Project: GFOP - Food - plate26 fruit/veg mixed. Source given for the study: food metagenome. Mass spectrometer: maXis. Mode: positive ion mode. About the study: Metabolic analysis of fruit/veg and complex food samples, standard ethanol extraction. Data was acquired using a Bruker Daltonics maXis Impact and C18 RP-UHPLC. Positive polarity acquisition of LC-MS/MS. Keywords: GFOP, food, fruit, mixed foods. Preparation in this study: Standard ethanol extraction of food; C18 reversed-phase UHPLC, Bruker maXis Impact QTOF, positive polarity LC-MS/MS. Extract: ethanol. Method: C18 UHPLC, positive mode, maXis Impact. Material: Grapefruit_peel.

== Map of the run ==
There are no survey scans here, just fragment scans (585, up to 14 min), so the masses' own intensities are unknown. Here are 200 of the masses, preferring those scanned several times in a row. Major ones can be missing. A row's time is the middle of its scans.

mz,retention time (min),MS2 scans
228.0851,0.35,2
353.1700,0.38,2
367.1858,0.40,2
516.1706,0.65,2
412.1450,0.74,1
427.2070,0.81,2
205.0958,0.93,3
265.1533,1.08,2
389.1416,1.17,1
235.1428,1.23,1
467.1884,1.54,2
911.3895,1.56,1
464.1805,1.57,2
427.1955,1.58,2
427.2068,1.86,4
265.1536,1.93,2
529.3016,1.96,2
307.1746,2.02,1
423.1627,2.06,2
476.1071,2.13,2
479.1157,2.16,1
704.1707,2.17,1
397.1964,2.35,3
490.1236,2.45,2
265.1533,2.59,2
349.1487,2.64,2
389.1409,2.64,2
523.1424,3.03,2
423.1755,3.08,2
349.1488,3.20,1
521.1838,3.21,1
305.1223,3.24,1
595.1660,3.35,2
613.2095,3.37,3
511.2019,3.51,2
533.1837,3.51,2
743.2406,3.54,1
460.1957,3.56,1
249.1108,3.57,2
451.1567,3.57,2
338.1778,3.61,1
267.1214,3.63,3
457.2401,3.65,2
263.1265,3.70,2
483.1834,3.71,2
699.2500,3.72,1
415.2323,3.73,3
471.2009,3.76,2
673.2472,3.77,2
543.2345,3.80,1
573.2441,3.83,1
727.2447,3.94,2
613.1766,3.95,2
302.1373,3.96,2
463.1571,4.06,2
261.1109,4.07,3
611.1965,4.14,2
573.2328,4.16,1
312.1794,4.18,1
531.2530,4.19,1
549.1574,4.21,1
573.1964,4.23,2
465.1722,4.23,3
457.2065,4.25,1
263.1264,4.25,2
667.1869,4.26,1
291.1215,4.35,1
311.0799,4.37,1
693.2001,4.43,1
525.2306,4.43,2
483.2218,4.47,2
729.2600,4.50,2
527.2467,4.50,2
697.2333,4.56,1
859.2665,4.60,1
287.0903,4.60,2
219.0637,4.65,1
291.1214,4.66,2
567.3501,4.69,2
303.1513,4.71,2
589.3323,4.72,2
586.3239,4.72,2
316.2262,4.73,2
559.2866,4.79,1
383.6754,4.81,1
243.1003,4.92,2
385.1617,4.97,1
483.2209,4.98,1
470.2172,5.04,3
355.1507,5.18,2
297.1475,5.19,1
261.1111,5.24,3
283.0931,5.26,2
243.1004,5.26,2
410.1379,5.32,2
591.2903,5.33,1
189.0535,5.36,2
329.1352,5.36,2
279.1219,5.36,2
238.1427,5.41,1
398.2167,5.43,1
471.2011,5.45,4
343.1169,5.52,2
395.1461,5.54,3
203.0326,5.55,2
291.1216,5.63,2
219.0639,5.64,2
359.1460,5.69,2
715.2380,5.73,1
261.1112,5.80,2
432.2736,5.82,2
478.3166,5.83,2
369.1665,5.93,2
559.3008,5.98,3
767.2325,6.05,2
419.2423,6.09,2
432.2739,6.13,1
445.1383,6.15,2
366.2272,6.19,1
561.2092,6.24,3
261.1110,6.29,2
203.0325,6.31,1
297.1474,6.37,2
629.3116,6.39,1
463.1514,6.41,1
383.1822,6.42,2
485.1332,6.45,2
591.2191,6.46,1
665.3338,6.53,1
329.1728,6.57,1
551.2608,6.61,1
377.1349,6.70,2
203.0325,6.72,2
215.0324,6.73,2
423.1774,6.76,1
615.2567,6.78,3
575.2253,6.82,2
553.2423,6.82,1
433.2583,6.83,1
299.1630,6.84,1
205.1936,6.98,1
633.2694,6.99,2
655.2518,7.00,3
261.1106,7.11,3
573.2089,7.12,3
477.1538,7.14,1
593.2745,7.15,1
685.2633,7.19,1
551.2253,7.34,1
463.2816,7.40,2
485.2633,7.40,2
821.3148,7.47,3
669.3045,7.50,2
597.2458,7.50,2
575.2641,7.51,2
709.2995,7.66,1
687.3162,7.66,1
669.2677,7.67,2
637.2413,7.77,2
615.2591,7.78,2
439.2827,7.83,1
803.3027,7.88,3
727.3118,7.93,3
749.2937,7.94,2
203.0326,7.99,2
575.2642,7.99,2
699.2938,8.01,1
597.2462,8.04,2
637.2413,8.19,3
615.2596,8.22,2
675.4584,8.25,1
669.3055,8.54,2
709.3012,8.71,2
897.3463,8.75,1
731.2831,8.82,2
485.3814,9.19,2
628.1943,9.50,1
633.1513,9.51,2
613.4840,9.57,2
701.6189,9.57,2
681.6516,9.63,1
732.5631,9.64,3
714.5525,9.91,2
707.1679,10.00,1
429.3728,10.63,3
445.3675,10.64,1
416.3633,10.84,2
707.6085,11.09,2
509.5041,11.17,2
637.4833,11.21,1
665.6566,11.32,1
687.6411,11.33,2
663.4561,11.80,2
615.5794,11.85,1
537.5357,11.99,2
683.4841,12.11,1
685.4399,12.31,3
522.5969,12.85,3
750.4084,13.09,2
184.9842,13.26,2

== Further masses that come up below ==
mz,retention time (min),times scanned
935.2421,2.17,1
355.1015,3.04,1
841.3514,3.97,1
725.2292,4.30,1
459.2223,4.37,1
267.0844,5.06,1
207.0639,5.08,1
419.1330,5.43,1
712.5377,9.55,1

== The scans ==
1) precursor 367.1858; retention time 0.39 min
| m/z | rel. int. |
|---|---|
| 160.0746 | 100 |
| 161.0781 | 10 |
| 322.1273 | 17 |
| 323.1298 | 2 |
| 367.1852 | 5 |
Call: [M+H]+ of C18H26N2O6; a weak lead is CN(C)CCc1c[nH]c2ccc(OC3OC(CO)C(O)C(O)C3O)cc12 or something close to it.
Peaks:
160.0746 = C10H10NO+
322.1273 = C16H20NO6+ loss of C2H7N
367.1852 = precursor

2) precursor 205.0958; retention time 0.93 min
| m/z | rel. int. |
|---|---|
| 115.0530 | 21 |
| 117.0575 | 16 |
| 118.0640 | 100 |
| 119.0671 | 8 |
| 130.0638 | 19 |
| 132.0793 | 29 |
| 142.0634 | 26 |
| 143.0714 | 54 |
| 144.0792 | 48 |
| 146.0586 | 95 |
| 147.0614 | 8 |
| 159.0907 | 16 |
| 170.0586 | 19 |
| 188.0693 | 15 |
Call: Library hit: Tryptophan; C11H12N2O2; [M+H]+; C(c1c[nH]c2ccccc12)C(N)C(=O)O.
Peaks:
115.0530 = C9H7+ loss of C2H6N2O2
118.0640 = C8H8N+ from *c1c[nH]c2ccccc12
130.0638 = C9H8N+ indolylmethyl (quinolinium)
132.0793 = C9H10N+ from *Cc1c[nH]c2ccccc12
142.0634 = C10H8N+ loss of CH5NO2
144.0792 = C10H10N+ loss of CH3NO2
146.0586 = C9H8NO+ loss of C2H5NO
159.0907 = C10H11N2+ tryptophan immonium
170.0586 = C11H8NO+ loss of H2O + NH3
188.0693 = C11H10NO2+ loss of NH3

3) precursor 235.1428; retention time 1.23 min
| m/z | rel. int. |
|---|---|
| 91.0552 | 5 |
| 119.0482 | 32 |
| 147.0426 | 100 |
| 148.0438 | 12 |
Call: [M+H]+ of C13H18N2O2; best candidate, uncertain: Coumaroyl putrescin, NCCCCNC(=O)C=Cc1ccc(O)cc1. Class: Cinnamic acids and derivatives.
Peaks:
119.0482 = C8H7O+ loss of C5H12N2O
147.0426 = C9H7O2+ loss of C4H12N2
Candidates for C13H18N2O2 [M+H]+, with the chance of each:
58% Coumaroyl putrescin, NCCCCNC(=O)C=Cc1ccc(O)cc1
42% not listed

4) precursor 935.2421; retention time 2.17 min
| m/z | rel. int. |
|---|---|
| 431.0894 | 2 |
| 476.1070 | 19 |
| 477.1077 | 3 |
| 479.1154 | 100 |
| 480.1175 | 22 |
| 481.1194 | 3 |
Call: [2M+Na]+ of C20H24O12; probably apiosylskimmin, O=c1ccc2ccc(OC3OC(COC4OCC(O)(CO)C4O)C(O)C(O)C3O)cc2o1 or a near isomer. Another ion of the same compound would help confirm this.

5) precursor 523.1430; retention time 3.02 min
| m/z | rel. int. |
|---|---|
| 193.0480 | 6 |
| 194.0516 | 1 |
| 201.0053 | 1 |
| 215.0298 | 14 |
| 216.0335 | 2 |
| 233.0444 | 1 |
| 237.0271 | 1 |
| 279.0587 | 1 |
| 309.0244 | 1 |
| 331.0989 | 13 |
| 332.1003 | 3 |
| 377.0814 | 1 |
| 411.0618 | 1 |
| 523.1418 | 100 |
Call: Level 3: C22H28O13 | [M+Na]+ | 6-methoxy-7-[3,4,5-trihydroxy-6-[(3,4,5-trihydroxy-6-methyloxan-2-yl)oxymethyl]oxan-2-yl]oxychromen-2-one or isomer | COc1cc2ccc(=O)oc2cc1OC1OC(COC2OC(C)C(O)C(O)C2O)C(O)C(O)C1O.
Peaks:
215.0298 = C10H8NaO4+
233.0444 = C12H9O5+
377.0814 = C16H18NaO9+ loss of C6H10O4
523.1418 = precursor

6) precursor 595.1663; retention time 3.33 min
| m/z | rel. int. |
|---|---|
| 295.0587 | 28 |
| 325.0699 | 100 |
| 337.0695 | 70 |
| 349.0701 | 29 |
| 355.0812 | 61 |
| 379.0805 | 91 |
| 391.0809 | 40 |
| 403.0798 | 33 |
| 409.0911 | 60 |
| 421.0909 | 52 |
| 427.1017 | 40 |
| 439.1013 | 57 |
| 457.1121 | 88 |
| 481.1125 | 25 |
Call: C27H30O15, seen as [M+H]+. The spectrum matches Vicenin 2, O=c1cc(-c2ccc(O)cc2)oc2c(C3OC(CO)C(O)C(O)C3O)c(O)c(C3OC(CO)C(O)C(O)C3O)c(O)c12 (MSI level 2). Could also be 5,7-dihydroxy-3-(4-hydroxyphenyl)-6,8-bis[3,4,5-trihydroxy-6-(hydroxymethyl)oxan-2-yl]chromen-4-one (O=c1c(-c2ccc(O)cc2)coc2c(C3OC(CO)C(O)C(O)C3O)c(O)c(C3OC(CO)C(O)C(O)C3O)c(O)c12).
Peaks:
295.0587 = C17H11O5+
325.0699 = C18H13O6+
337.0695 = C19H13O6+
379.0805 = C14H19O12+
391.0809 = C15H19O12+
409.0911 = C15H21O13+ loss of C12H10O2
421.0909 = C16H21O13+ loss of C11H10O2
439.1013 = C16H23O14+ loss of C11H8O

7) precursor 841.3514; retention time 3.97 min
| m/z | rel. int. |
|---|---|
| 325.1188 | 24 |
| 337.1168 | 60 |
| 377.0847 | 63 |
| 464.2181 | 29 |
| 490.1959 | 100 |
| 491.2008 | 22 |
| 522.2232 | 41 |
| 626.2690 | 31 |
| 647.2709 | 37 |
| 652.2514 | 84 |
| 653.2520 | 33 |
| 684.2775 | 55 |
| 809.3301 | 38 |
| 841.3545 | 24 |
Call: [M+H]+ of C41H52N4O15; a weak lead is COC(=O)C1C(=O)c2c([nH]c(Cc3[nH]c(C=O)c(C)c3CCOC3OC(CO)C(O)C(O)C3O)c2C)C1c1[nH]c(CC2NC(=O)C(C(O)CO)=C2C)c(C)c1CCC(=O)O or something close to it.

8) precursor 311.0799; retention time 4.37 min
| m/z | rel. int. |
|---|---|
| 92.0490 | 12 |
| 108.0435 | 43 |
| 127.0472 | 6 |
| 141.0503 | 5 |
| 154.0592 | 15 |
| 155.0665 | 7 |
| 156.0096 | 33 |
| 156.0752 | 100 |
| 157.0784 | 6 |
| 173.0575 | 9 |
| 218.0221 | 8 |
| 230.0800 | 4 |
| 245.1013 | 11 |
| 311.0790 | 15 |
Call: [M+H]+ of C12H14N4O4S, probably Sulfadimethoxine, COc1cc(NS(=O)(=O)c2ccc(N)cc2)nc(OC)n1.
Peaks:
92.0490 = C6H6N+ from *c1ccc(N)cc1
108.0435 = C6H6NO+
154.0592 = C6H8N3O2+ from *Nc1cc(OC)nc(OC)n1
156.0096 = C6H6NO2S+ from *S(=O)(=O)c1ccc(N)cc1
156.0752 = C6H10N3O2+ from *Nc1cc(OC)nc(OC)n1
218.0221 = C6H8N3O4S+ from *S(=O)(=O)Nc1cc(OC)nc(OC)n1
245.1013 = C12H13N4O2+ loss of H2O2S
311.0790 = precursor
Candidates for C12H14N4O4S [M+H]+, with the chance of each:
78% Sulfadimethoxine, COc1cc(NS(=O)(=O)c2ccc(N)cc2)nc(OC)n1
9% sulphamoprine, COc1cc(OC)nc(NS(=O)(=O)c2ccc(N)cc2)n1
5% Sulfadoxine, COc1ncnc(NS(=O)(=O)c2ccc(N)cc2)c1OC
8% not listed

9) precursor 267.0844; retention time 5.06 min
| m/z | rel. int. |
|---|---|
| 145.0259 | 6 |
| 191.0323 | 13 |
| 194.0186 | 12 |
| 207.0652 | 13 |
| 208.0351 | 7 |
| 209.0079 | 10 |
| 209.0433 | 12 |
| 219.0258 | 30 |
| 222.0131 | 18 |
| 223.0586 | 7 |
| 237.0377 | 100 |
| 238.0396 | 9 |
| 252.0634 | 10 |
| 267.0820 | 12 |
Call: [M+H]+ of C13H14O6; best candidate, uncertain: 5,6,7,8-Tetramethoxycoumarin, COc1c(OC)c(OC)c2oc(=O)ccc2c1OC.
Peaks:
145.0259 = C9H5O2+ loss of C4H10O4
191.0323 = C10H7O4+ loss of C3H8O2
207.0652 = C11H11O4+ loss of C2H4O2
209.0079 = C9H5O6+ loss of C4H10
209.0433 = C10H9O5+ loss of C3H6O
219.0258 = C11H7O5+
223.0586 = C11H11O5+ loss of C2H4O
237.0377 = C11H9O6+ loss of C2H6
267.0820 = precursor
Candidates for C13H14O6 [M+H]+, with the chance of each:
54% 5,6,7,8-Tetramethoxycoumarin, COc1c(OC)c(OC)c2oc(=O)ccc2c1OC
5% 8-hydroxy-5,6,7-trimethoxy-3-methylisochromen-1-one, COc1c(OC)c(O)c2c(=O)oc(C)cc2c1OC
41% not listed

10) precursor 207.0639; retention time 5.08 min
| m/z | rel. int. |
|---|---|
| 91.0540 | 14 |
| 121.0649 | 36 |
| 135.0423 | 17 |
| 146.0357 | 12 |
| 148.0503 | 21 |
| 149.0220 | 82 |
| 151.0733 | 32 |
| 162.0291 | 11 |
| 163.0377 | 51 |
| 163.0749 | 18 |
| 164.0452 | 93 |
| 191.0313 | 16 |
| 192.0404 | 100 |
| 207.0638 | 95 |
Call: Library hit: Citropten; C11H10O4; [M+H]+; COc1cc(OC)c2ccc(=O)oc2c1.
Peaks:
121.0649 = C8H9O+ loss of C3H2O3
135.0423 = C8H7O2+ loss of C3H4O2
149.0220 = C8H5O3+ loss of C3H6O
151.0733 = C9H11O2+ loss of C2O2
163.0377 = C9H7O3+ loss of C2H4O
163.0749 = C10H11O2+ loss of CO2
191.0313 = C10H7O4+ loss of CH4
207.0638 = precursor

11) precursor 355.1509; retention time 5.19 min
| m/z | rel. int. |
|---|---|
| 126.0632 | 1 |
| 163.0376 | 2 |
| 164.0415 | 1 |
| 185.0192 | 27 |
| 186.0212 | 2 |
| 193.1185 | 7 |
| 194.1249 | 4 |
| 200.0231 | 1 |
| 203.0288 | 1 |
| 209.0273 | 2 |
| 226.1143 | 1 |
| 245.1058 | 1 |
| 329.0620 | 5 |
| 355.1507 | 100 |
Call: [M+Na]+ of C19H24O5; best candidate, uncertain: Marmin, CC(=CCOc1ccc2ccc(=O)oc2c1)CCC(O)C(C)(C)O.
Peaks:
163.0376 = C9H7O3+ loss of C10H17NaO2
185.0192 = C9H6NaO3+ loss of C10H18O2
193.1185 = C10H18NaO2+ loss of C9H6O3
203.0288 = C9H8NaO4+ loss of C10H16O
355.1507 = precursor
Candidates for C19H24O5 [M+Na]+, with the chance of each:
67% Marmin, CC(=CCOc1ccc2ccc(=O)oc2c1)CCC(O)C(C)(C)O
33% not listed

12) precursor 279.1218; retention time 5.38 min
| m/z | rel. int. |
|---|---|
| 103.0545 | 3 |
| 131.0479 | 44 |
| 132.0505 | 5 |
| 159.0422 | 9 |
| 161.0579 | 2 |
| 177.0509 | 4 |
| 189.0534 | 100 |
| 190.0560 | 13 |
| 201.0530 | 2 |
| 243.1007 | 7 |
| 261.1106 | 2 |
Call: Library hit: Meranzin; C15H18O5; [M+H]+; COc1ccc2ccc(=O)oc2c1CC(O)C(C)(C)O.
Peaks:
131.0479 = C9H7O+ loss of C6H12O4
159.0422 = C10H7O2+ loss of C5H12O3
161.0579 = C10H9O2+ loss of C5H10O3
189.0534 = C11H9O3+ from *Cc1c(OC)ccc2ccc(=O)oc12
201.0530 = C12H9O3+
243.1007 = C15H15O3+ loss of 2 H2O

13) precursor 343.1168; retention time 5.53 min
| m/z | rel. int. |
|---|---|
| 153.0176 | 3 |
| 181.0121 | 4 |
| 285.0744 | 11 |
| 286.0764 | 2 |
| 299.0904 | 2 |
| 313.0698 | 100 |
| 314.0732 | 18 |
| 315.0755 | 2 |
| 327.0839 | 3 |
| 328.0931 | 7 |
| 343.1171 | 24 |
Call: 6-Demethoxytangeretin, C19H18O6, [M+H]+, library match (level 2). SMILES COc1ccc(-c2cc(=O)c3c(OC)cc(OC)c(OC)c3o2)cc1.
Peaks:
153.0176 = C7H5O4+ loss of C12H14O2
181.0121 = C8H5O5+ loss of C11H14O
285.0744 = C16H13O5+ loss of C3H6O
299.0904 = C17H15O5+ loss of C2H4O
313.0698 = C17H13O6+ loss of C2H6
327.0839 = C18H15O6+ loss of CH4
343.1171 = precursor

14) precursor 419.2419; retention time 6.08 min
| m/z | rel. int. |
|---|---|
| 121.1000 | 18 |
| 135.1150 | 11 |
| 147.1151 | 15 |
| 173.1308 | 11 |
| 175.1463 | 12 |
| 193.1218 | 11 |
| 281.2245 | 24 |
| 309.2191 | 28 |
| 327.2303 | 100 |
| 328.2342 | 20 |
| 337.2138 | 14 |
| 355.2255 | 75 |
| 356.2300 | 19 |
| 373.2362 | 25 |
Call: [M+H]+ of C24H34O6; best candidate, uncertain: CC(C)C1=CC23CCC4C(C)(C(=O)O)CCCC4(C)C2CC1C(C(=O)O)C3C(=O)O.
Peaks:
121.1000 = C9H13+
135.1150 = C10H15+
147.1151 = C11H15+
173.1308 = C13H17+
175.1463 = C13H19+
193.1218 = C12H17O2+
281.2245 = C21H29+ loss of C3H6O6
309.2191 = C22H29O+ loss of C2H6O5
327.2303 = C22H31O2+ loss of C2H4O4
337.2138 = C23H29O2+
355.2255 = C23H31O3+ loss of CH2O2 + H2O
373.2362 = C23H33O4+ loss of CH2O2
Candidates for C24H34O6 [M+H]+, with the chance of each:
56% CC(C)C1=CC23CCC4C(C)(C(=O)O)CCCC4(C)C2CC1C(C(=O)O)C3C(=O)O
7% CC(C)C12C=C3C(CC4C(C)(C(=O)O)CCCC4(C)C3CC1)C(C(=O)O)C2C(=O)O
5% CC(C)C1=CC23CCC4C(C)(C(=O)O)CCCC4(C)C2CC1C(OC=O)C3OC=O
5% CC(C)C1=CC23CCC4C(C)(C(=O)O)CCCC4(C)C2CC1C(OC=O)C3C(=O)O
27% not listed

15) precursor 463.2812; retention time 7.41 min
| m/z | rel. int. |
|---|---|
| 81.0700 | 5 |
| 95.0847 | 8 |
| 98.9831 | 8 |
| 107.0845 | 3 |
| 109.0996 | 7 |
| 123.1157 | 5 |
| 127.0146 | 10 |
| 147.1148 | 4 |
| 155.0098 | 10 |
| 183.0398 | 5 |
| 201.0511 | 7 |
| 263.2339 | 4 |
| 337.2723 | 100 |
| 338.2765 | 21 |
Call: [M+H]+ of C23H43O7P; a weak lead is CCCCCC=CCC=CCCCCCCCC(=O)OCC(O)COP(=O)(O)OCC or something close to it. Class: Glycerophospholipids.
Peaks:
81.0700 = C6H9+
95.0847 = C7H11+
98.9831 = H4O4P+
109.0996 = C8H13+
123.1157 = C9H15+
127.0146 = C2H8O4P+
155.0098 = C3H8O5P+
183.0398 = C5H12O5P+
263.2339 = C18H31O+
337.2723 = C21H37O3+ loss of C2H7O4P
Candidates for C23H43O7P [M+H]+, with the chance of each:
41% CCCCCC=CCC=CCCCCCCCC(=O)OCC(O)COP(=O)(O)OCC
5% CCCCCC=CCC=CCCCCCCCC(=O)OC(CO)COP(=O)(O)OCC (in silico)
54% not listed

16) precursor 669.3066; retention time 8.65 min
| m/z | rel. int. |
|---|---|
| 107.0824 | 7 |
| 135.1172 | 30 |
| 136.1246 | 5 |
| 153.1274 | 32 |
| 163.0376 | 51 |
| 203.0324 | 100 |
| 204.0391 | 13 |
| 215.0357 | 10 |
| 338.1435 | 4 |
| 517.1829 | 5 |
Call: [M+H]+ of C40H44O9; a weak lead is CC(=CCOc1c2c(cc3occc13)OC1(C=C2)OC(CCC(C)=CCOc2ccc3ccc(=O)oc3c2)C(C)(C)O1)CCC1OC1(C)C or something close to it. Another ion of the same compound would help confirm this.
Peaks:
153.1274 = C10H17O+
163.0376 = C9H7O3+
203.0324 = C11H7O4+
517.1829 = C30H29O8+ loss of C10H16O

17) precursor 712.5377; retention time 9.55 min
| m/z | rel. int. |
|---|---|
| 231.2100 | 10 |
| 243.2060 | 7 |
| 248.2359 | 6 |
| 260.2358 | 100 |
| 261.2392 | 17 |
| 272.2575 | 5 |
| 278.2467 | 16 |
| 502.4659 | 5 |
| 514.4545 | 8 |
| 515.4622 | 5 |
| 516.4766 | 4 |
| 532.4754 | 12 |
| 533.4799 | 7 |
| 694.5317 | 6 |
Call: A weak lead: HexCer 34:3;O3, C40H73NO9, [M+H]+.
Peaks:
231.2100 = C17H27+
248.2359 = C17H30N+
260.2358 = C18H30N+
272.2575 = C16H34NO2+
278.2467 = C18H32NO+
515.4622 = C31H63O5+ loss of C9H11NO4
516.4766 = C34H62NO2+ loss of C6H12O7

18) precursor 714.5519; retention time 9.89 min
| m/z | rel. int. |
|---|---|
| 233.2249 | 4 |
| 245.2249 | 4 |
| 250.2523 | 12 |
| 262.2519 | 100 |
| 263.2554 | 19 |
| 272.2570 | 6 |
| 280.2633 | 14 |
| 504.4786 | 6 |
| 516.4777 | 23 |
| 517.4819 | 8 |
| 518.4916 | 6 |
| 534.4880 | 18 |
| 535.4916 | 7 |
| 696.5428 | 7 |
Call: A weak lead: HexCer 34:2;O3, C40H75NO9, [M+H]+.
Peaks:
250.2523 = C17H32N+
262.2519 = C18H32N+
272.2570 = C16H34NO2+
280.2633 = C18H34NO+
516.4777 = C34H62NO2+ loss of C6H14O7
518.4916 = C34H64NO2+ loss of C6H12O7
534.4880 = C34H64NO3+ loss of C6H12O6

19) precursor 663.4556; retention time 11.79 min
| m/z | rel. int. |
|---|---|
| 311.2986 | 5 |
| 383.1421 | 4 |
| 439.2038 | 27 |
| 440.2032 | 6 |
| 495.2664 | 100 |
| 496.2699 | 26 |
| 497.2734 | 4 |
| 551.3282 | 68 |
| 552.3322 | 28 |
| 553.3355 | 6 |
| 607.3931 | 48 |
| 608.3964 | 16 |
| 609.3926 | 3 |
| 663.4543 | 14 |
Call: Level 2: Tris(2,4-di-tert-butylphenyl)phosphate | C42H63O4P | [M+H]+ | c1c(C(C)(C)C)ccc(OP(=O)(Oc2ccc(C(C)(C)C)cc2C(C)(C)C)Oc2ccc(C(C)(C)C)cc2C(C)(C)C)c1C(C)(C)C.
Peaks:
439.2038 = C26H32O4P+
551.3282 = C34H48O4P+ loss of C8H16
663.4543 = precursor

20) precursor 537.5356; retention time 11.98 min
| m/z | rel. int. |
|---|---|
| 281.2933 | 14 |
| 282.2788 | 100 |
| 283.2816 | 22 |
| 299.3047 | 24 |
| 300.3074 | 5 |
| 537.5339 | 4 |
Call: [M+H]+ of C34H68N2O2; a weak lead is N-[2-(hexadecanoylamino)ethyl]hexadecanamide, CCCCCCCCCCCCCCCC(=O)NCCNC(=O)CCCCCCCCCCCCCCC or something close to it.
Peaks:
281.2933 = C18H37N2+
282.2788 = C18H36NO+
299.3047 = C18H39N2O+
537.5339 = precursor

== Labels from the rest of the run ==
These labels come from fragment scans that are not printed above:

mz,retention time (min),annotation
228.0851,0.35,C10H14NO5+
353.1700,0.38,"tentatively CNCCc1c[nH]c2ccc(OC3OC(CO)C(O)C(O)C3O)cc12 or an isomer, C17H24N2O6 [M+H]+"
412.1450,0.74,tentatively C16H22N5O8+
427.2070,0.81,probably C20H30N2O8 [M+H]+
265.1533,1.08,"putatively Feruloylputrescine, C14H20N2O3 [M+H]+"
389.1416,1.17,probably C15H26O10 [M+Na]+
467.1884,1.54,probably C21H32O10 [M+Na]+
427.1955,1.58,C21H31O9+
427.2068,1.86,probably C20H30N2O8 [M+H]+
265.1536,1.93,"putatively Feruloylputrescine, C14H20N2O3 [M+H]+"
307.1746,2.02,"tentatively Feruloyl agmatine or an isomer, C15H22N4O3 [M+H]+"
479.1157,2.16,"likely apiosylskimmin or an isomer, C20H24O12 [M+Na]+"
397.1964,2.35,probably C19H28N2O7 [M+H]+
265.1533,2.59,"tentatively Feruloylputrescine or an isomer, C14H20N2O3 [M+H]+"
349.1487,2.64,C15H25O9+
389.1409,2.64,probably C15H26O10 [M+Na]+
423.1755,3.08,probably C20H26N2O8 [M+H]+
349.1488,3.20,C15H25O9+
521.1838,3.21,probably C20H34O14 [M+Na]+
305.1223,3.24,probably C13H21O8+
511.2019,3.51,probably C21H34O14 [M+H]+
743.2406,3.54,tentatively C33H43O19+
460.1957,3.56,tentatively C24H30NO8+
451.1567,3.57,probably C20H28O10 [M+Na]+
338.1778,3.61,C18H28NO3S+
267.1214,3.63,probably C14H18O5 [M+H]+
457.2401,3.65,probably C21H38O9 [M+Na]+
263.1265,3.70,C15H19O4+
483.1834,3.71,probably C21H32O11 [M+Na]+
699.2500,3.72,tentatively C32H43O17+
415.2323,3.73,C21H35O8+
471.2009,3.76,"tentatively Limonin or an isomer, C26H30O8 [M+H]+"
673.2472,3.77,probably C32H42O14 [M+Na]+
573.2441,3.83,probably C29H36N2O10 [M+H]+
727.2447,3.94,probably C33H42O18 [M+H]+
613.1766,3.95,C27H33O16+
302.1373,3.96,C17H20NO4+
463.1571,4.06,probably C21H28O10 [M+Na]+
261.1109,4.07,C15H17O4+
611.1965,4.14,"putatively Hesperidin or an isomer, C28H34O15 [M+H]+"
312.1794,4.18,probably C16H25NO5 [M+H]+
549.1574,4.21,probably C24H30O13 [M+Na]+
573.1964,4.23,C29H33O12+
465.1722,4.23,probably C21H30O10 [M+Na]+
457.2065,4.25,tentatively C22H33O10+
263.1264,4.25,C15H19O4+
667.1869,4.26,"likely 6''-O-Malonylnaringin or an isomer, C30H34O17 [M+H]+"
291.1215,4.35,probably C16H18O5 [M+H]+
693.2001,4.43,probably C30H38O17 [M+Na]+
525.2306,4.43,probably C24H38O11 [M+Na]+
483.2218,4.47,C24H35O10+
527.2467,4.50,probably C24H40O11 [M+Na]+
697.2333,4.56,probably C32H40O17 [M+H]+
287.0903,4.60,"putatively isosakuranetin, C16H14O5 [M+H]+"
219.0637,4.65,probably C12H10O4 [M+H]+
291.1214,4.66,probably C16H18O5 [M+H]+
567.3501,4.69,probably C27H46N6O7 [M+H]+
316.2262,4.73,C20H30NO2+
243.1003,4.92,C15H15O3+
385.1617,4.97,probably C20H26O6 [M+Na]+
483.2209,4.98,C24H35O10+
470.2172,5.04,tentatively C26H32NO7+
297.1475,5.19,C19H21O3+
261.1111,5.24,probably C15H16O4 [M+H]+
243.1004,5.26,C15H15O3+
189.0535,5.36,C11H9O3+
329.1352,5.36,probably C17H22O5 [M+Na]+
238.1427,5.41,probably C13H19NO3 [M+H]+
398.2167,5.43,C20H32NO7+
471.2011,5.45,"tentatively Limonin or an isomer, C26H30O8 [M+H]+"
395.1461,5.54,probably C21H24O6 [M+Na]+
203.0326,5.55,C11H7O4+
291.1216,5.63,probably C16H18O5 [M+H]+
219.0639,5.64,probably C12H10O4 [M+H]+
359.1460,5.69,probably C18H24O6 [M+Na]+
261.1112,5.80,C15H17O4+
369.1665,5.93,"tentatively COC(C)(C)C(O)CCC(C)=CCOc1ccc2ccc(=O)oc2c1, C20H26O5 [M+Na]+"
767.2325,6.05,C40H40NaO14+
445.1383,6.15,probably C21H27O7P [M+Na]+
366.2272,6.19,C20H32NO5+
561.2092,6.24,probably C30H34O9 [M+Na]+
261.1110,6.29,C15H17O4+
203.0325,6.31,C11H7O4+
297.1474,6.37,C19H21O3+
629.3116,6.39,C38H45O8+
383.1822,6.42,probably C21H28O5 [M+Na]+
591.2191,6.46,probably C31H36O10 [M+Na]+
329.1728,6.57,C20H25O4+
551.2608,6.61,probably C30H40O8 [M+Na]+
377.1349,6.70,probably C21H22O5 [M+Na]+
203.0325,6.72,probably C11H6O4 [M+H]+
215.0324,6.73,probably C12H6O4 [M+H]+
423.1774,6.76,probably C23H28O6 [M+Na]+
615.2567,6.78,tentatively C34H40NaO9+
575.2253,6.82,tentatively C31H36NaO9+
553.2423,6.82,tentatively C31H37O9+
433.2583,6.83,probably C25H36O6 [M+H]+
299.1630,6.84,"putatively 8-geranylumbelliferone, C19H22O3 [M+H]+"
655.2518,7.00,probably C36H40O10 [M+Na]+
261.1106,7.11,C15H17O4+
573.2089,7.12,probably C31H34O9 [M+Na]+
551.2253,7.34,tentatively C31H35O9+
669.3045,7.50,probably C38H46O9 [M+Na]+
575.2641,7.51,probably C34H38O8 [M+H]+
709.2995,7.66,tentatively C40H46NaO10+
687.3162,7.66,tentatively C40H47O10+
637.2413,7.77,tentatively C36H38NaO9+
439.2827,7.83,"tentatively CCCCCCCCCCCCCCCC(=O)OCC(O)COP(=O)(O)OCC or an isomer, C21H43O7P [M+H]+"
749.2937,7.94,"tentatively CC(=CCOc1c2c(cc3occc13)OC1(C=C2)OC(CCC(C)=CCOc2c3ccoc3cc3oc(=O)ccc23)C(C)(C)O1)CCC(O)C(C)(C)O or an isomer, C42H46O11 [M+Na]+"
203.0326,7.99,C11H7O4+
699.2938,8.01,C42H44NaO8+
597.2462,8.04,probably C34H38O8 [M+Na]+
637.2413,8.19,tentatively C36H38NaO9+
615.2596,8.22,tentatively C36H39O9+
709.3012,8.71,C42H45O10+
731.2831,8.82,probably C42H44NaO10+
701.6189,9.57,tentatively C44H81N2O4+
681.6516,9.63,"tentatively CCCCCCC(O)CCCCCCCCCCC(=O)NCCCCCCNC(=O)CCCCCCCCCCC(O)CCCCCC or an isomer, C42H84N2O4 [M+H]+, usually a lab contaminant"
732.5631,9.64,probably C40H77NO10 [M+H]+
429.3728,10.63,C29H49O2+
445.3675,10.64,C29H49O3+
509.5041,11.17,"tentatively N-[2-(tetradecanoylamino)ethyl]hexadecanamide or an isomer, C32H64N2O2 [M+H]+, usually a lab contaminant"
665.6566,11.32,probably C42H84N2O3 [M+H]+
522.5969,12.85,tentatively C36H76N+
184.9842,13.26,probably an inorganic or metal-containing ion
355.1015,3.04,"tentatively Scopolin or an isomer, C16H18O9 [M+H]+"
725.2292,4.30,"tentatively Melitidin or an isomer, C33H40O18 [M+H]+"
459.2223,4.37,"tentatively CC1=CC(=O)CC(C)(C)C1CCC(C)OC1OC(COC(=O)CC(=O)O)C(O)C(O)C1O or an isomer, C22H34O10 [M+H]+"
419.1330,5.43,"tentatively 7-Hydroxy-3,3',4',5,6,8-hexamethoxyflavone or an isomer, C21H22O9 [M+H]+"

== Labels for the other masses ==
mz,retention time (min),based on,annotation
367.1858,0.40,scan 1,"tentatively CN(C)CCc1c[nH]c2ccc(OC3OC(CO)C(O)C(O)C3O)cc12 or an isomer, C18H26N2O6 [M+H]+"
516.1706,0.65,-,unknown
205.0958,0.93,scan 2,"putatively Tryptophan, C11H12N2O2 [M+H]+"
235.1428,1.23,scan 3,"tentatively Coumaroyl putrescin, C13H18N2O2 [M+H]+"
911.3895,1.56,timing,probably [2M+Na]+ of the molecule that gives 467.1884 (C21H32O10)
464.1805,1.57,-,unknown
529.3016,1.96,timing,probably [2M+H]+ of the molecule that gives 265.1536 (putatively Feruloylputrescine)
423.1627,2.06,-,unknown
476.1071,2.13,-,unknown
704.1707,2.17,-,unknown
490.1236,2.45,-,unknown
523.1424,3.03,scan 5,"tentatively 6-methoxy-7-[3,4,5-trihydroxy-6-[(3,4,5-trihydroxy-6-methyloxan-2-yl)oxymethyl]oxan-2-yl]oxychromen-2-one or an isomer, C22H28O13 [M+Na]+"
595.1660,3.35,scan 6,"putatively Vicenin 2 or an isomer, C27H30O15 [M+H]+"
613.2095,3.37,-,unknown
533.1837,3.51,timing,probably [M+Na]+ of the molecule that gives 511.2019 (C21H34O14)
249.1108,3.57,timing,probably [M+H-H2O]+ of the molecule that gives 267.1214 (C14H18O5)
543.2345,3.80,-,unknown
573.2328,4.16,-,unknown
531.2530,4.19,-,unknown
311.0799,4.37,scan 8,"likely Sulfadimethoxine, C12H14N4O4S [M+H]+, often an added standard"
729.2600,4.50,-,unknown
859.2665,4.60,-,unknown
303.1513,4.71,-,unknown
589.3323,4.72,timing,probably [M+Na]+ of the molecule that gives 567.3501 (C27H46N6O7)
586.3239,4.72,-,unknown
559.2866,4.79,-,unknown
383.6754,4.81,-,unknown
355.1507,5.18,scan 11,"tentatively Marmin, C19H24O5 [M+Na]+"
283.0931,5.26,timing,probably [M+Na]+ of the molecule that gives 261.1111 (C15H16O4)
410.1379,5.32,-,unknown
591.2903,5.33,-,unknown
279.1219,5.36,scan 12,"putatively Meranzin, C15H18O5 [M+H]+"
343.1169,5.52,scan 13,"putatively 6-Demethoxytangeretin, C19H18O6 [M+H]+"
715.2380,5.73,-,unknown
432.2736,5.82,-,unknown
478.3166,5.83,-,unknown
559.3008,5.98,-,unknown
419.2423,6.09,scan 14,"tentatively CC(C)C1=CC23CCC4C(C)(C(=O)O)CCCC4(C)C2CC1C(C(=O)O)C3C(=O)O, C24H34O6 [M+H]+"
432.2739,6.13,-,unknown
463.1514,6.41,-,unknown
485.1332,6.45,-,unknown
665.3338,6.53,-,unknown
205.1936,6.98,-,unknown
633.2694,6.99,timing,probably [M+H]+ of the molecule that gives 655.2518 (C36H40O10)
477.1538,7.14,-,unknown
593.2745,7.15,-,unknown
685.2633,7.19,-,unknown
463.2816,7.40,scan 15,"tentatively CCCCCC=CCC=CCCCCCCCC(=O)OCC(O)COP(=O)(O)OCC or an isomer, C23H43O7P [M+H]+"
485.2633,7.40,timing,probably [M+Na]+ of the molecule that gives 463.2816 (tentatively CCCCCC=CCC=CCCCCCCCC(=O)OCC(O)COP(=O)(O)OCC or an isomer)
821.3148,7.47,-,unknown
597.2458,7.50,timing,probably [M+Na]+ of the molecule that gives 575.2641 (C34H38O8)
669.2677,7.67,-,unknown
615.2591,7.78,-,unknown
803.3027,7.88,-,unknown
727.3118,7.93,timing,probably [M+H]+ of the molecule that gives 749.2937 (C42H46O11)
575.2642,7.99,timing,probably [M+H]+ of the molecule that gives 597.2462 (C34H38O8)
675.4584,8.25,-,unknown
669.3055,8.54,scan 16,"tentatively CC(=CCOc1c2c(cc3occc13)OC1(C=C2)OC(CCC(C)=CCOc2ccc3ccc(=O)oc3c2)C(C)(C)O1)CCC1OC1(C)C or an isomer, C40H44O9 [M+H]+"
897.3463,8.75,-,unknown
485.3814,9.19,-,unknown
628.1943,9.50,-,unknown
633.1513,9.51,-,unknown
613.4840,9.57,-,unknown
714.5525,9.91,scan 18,"tentatively HexCer 34:2;O3, C40H75NO9 [M+H]+"
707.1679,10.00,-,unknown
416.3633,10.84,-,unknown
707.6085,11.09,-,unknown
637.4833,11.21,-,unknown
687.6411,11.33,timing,probably [M+Na]+ of the molecule that gives 665.6566 (C42H84N2O3)
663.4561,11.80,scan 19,"putatively Tris(2,4-di-tert-butylphenyl)phosphate, C42H63O4P [M+H]+, usually a lab contaminant"
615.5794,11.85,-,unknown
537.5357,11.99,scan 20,"tentatively N-[2-(hexadecanoylamino)ethyl]hexadecanamide or an isomer, C34H68N2O2 [M+H]+, usually a lab contaminant"
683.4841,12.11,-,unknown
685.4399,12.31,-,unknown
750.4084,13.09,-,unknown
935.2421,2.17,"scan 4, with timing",probably [2M+Na]+ of the molecule that gives 479.1157 (likely apiosylskimmin or an isomer)
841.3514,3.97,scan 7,"tentatively COC(=O)C1C(=O)c2c([nH]c(Cc3[nH]c(C=O)c(C)c3CCOC3OC(CO)C(O)C(O)C3O)c2C)C1c1[nH]c(CC2NC(=O)C(C(O)CO)=C2C)c(C)c1CCC(=O)O or an isomer, C41H52N4O15 [M+H]+"
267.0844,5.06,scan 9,"tentatively 5,6,7,8-Tetramethoxycoumarin, C13H14O6 [M+H]+"
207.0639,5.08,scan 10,"putatively Citropten, C11H10O4 [M+H]+"
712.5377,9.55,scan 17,"tentatively HexCer 34:3;O3, C40H73NO9 [M+H]+"

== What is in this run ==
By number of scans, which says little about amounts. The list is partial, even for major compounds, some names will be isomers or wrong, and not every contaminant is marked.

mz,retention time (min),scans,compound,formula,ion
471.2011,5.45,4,tentatively Limonin or an isomer,C26H30O8,[M+H]+
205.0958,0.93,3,putatively Tryptophan,C11H12N2O2,[M+H]+
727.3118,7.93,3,tentatively CC(=CCOc1c2c(cc3occc13)OC1(C=C2)OC(CCC(C)=CCOc2c3ccoc3cc3oc(=O)ccc23)C(C)(C)O1)CCC(O)C(C)(C)O or an isomer,C42H46O11,probably [M+H]+
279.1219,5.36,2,putatively Meranzin,C15H18O5,[M+H]+
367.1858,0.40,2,tentatively CN(C)CCc1c[nH]c2ccc(OC3OC(CO)C(O)C(O)C3O)cc12 or an isomer,C18H26N2O6,[M+H]+
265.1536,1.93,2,putatively Feruloylputrescine,C14H20N2O3,[M+H]+
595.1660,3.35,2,putatively Vicenin 2 or an isomer,C27H30O15,[M+H]+
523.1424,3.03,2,"tentatively 6-methoxy-7-[3,4,5-trihydroxy-6-[(3,4,5-trihydroxy-6-methyloxan-2-yl)oxymethyl]oxan-2-yl]oxychromen-2-one or an isomer",C22H28O13,[M+Na]+
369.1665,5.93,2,tentatively COC(C)(C)C(O)CCC(C)=CCOc1ccc2ccc(=O)oc2c1,C20H26O5,[M+Na]+
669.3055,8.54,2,tentatively CC(=CCOc1c2c(cc3occc13)OC1(C=C2)OC(CCC(C)=CCOc2ccc3ccc(=O)oc3c2)C(C)(C)O1)CCC1OC1(C)C or an isomer,C40H44O9,[M+H]+
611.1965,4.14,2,putatively Hesperidin or an isomer,C28H34O15,[M+H]+
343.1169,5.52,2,putatively 6-Demethoxytangeretin,C19H18O6,[M+H]+
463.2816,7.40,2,tentatively CCCCCC=CCC=CCCCCCCCC(=O)OCC(O)COP(=O)(O)OCC or an isomer,C23H43O7P,[M+H]+
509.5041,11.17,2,"tentatively N-[2-(tetradecanoylamino)ethyl]hexadecanamide or an isomer, usually a lab contaminant",C32H64N2O2,[M+H]+
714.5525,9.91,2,tentatively HexCer 34:2;O3,C40H75NO9,[M+H]+
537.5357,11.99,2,"tentatively N-[2-(hexadecanoylamino)ethyl]hexadecanamide or an isomer, usually a lab contaminant",C34H68N2O2,[M+H]+
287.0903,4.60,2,putatively isosakuranetin,C16H14O5,[M+H]+
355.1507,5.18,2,tentatively Marmin,C19H24O5,[M+Na]+
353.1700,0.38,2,tentatively CNCCc1c[nH]c2ccc(OC3OC(CO)C(O)C(O)C3O)cc12 or an isomer,C17H24N2O6,[M+H]+
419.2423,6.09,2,tentatively CC(C)C1=CC23CCC4C(C)(C(=O)O)CCCC4(C)C2CC1C(C(=O)O)C3C(=O)O,C24H34O6,[M+H]+
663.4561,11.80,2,"putatively Tris(2,4-di-tert-butylphenyl)phosphate, usually a lab contaminant",C42H63O4P,[M+H]+
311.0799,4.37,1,"likely Sulfadimethoxine, often an added standard",C12H14N4O4S,[M+H]+
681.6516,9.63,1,"tentatively CCCCCCC(O)CCCCCCCCCCC(=O)NCCCCCCNC(=O)CCCCCCCCCCC(O)CCCCCC or an isomer, usually a lab contaminant",C42H84N2O4,[M+H]+
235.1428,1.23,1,tentatively Coumaroyl putrescin,C13H18N2O2,[M+H]+
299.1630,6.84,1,putatively 8-geranylumbelliferone,C19H22O3,[M+H]+
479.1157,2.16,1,likely apiosylskimmin or an isomer,C20H24O12,[M+Na]+
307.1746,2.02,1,tentatively Feruloyl agmatine or an isomer,C15H22N4O3,[M+H]+
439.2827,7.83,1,tentatively CCCCCCCCCCCCCCCC(=O)OCC(O)COP(=O)(O)OCC or an isomer,C21H43O7P,[M+H]+
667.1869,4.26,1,likely 6''-O-Malonylnaringin or an isomer,C30H34O17,[M+H]+
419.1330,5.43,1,"tentatively 7-Hydroxy-3,3',4',5,6,8-hexamethoxyflavone or an isomer",C21H22O9,[M+H]+
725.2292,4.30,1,tentatively Melitidin or an isomer,C33H40O18,[M+H]+
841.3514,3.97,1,tentatively COC(=O)C1C(=O)c2c([nH]c(Cc3[nH]c(C=O)c(C)c3CCOC3OC(CO)C(O)C(O)C3O)c2C)C1c1[nH]c(CC2NC(=O)C(C(O)CO)=C2C)c(C)c1CCC(=O)O or an isomer,C41H52N4O15,[M+H]+
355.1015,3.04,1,tentatively Scopolin or an isomer,C16H18O9,[M+H]+
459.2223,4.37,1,tentatively CC1=CC(=O)CC(C)(C)C1CCC(C)OC1OC(COC(=O)CC(=O)O)C(O)C(O)C1O or an isomer,C22H34O10,[M+H]+
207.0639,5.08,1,putatively Citropten,C11H10O4,[M+H]+
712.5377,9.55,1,tentatively HexCer 34:3;O3,C40H73NO9,[M+H]+
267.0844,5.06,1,"tentatively 5,6,7,8-Tetramethoxycoumarin",C13H14O6,[M+H]+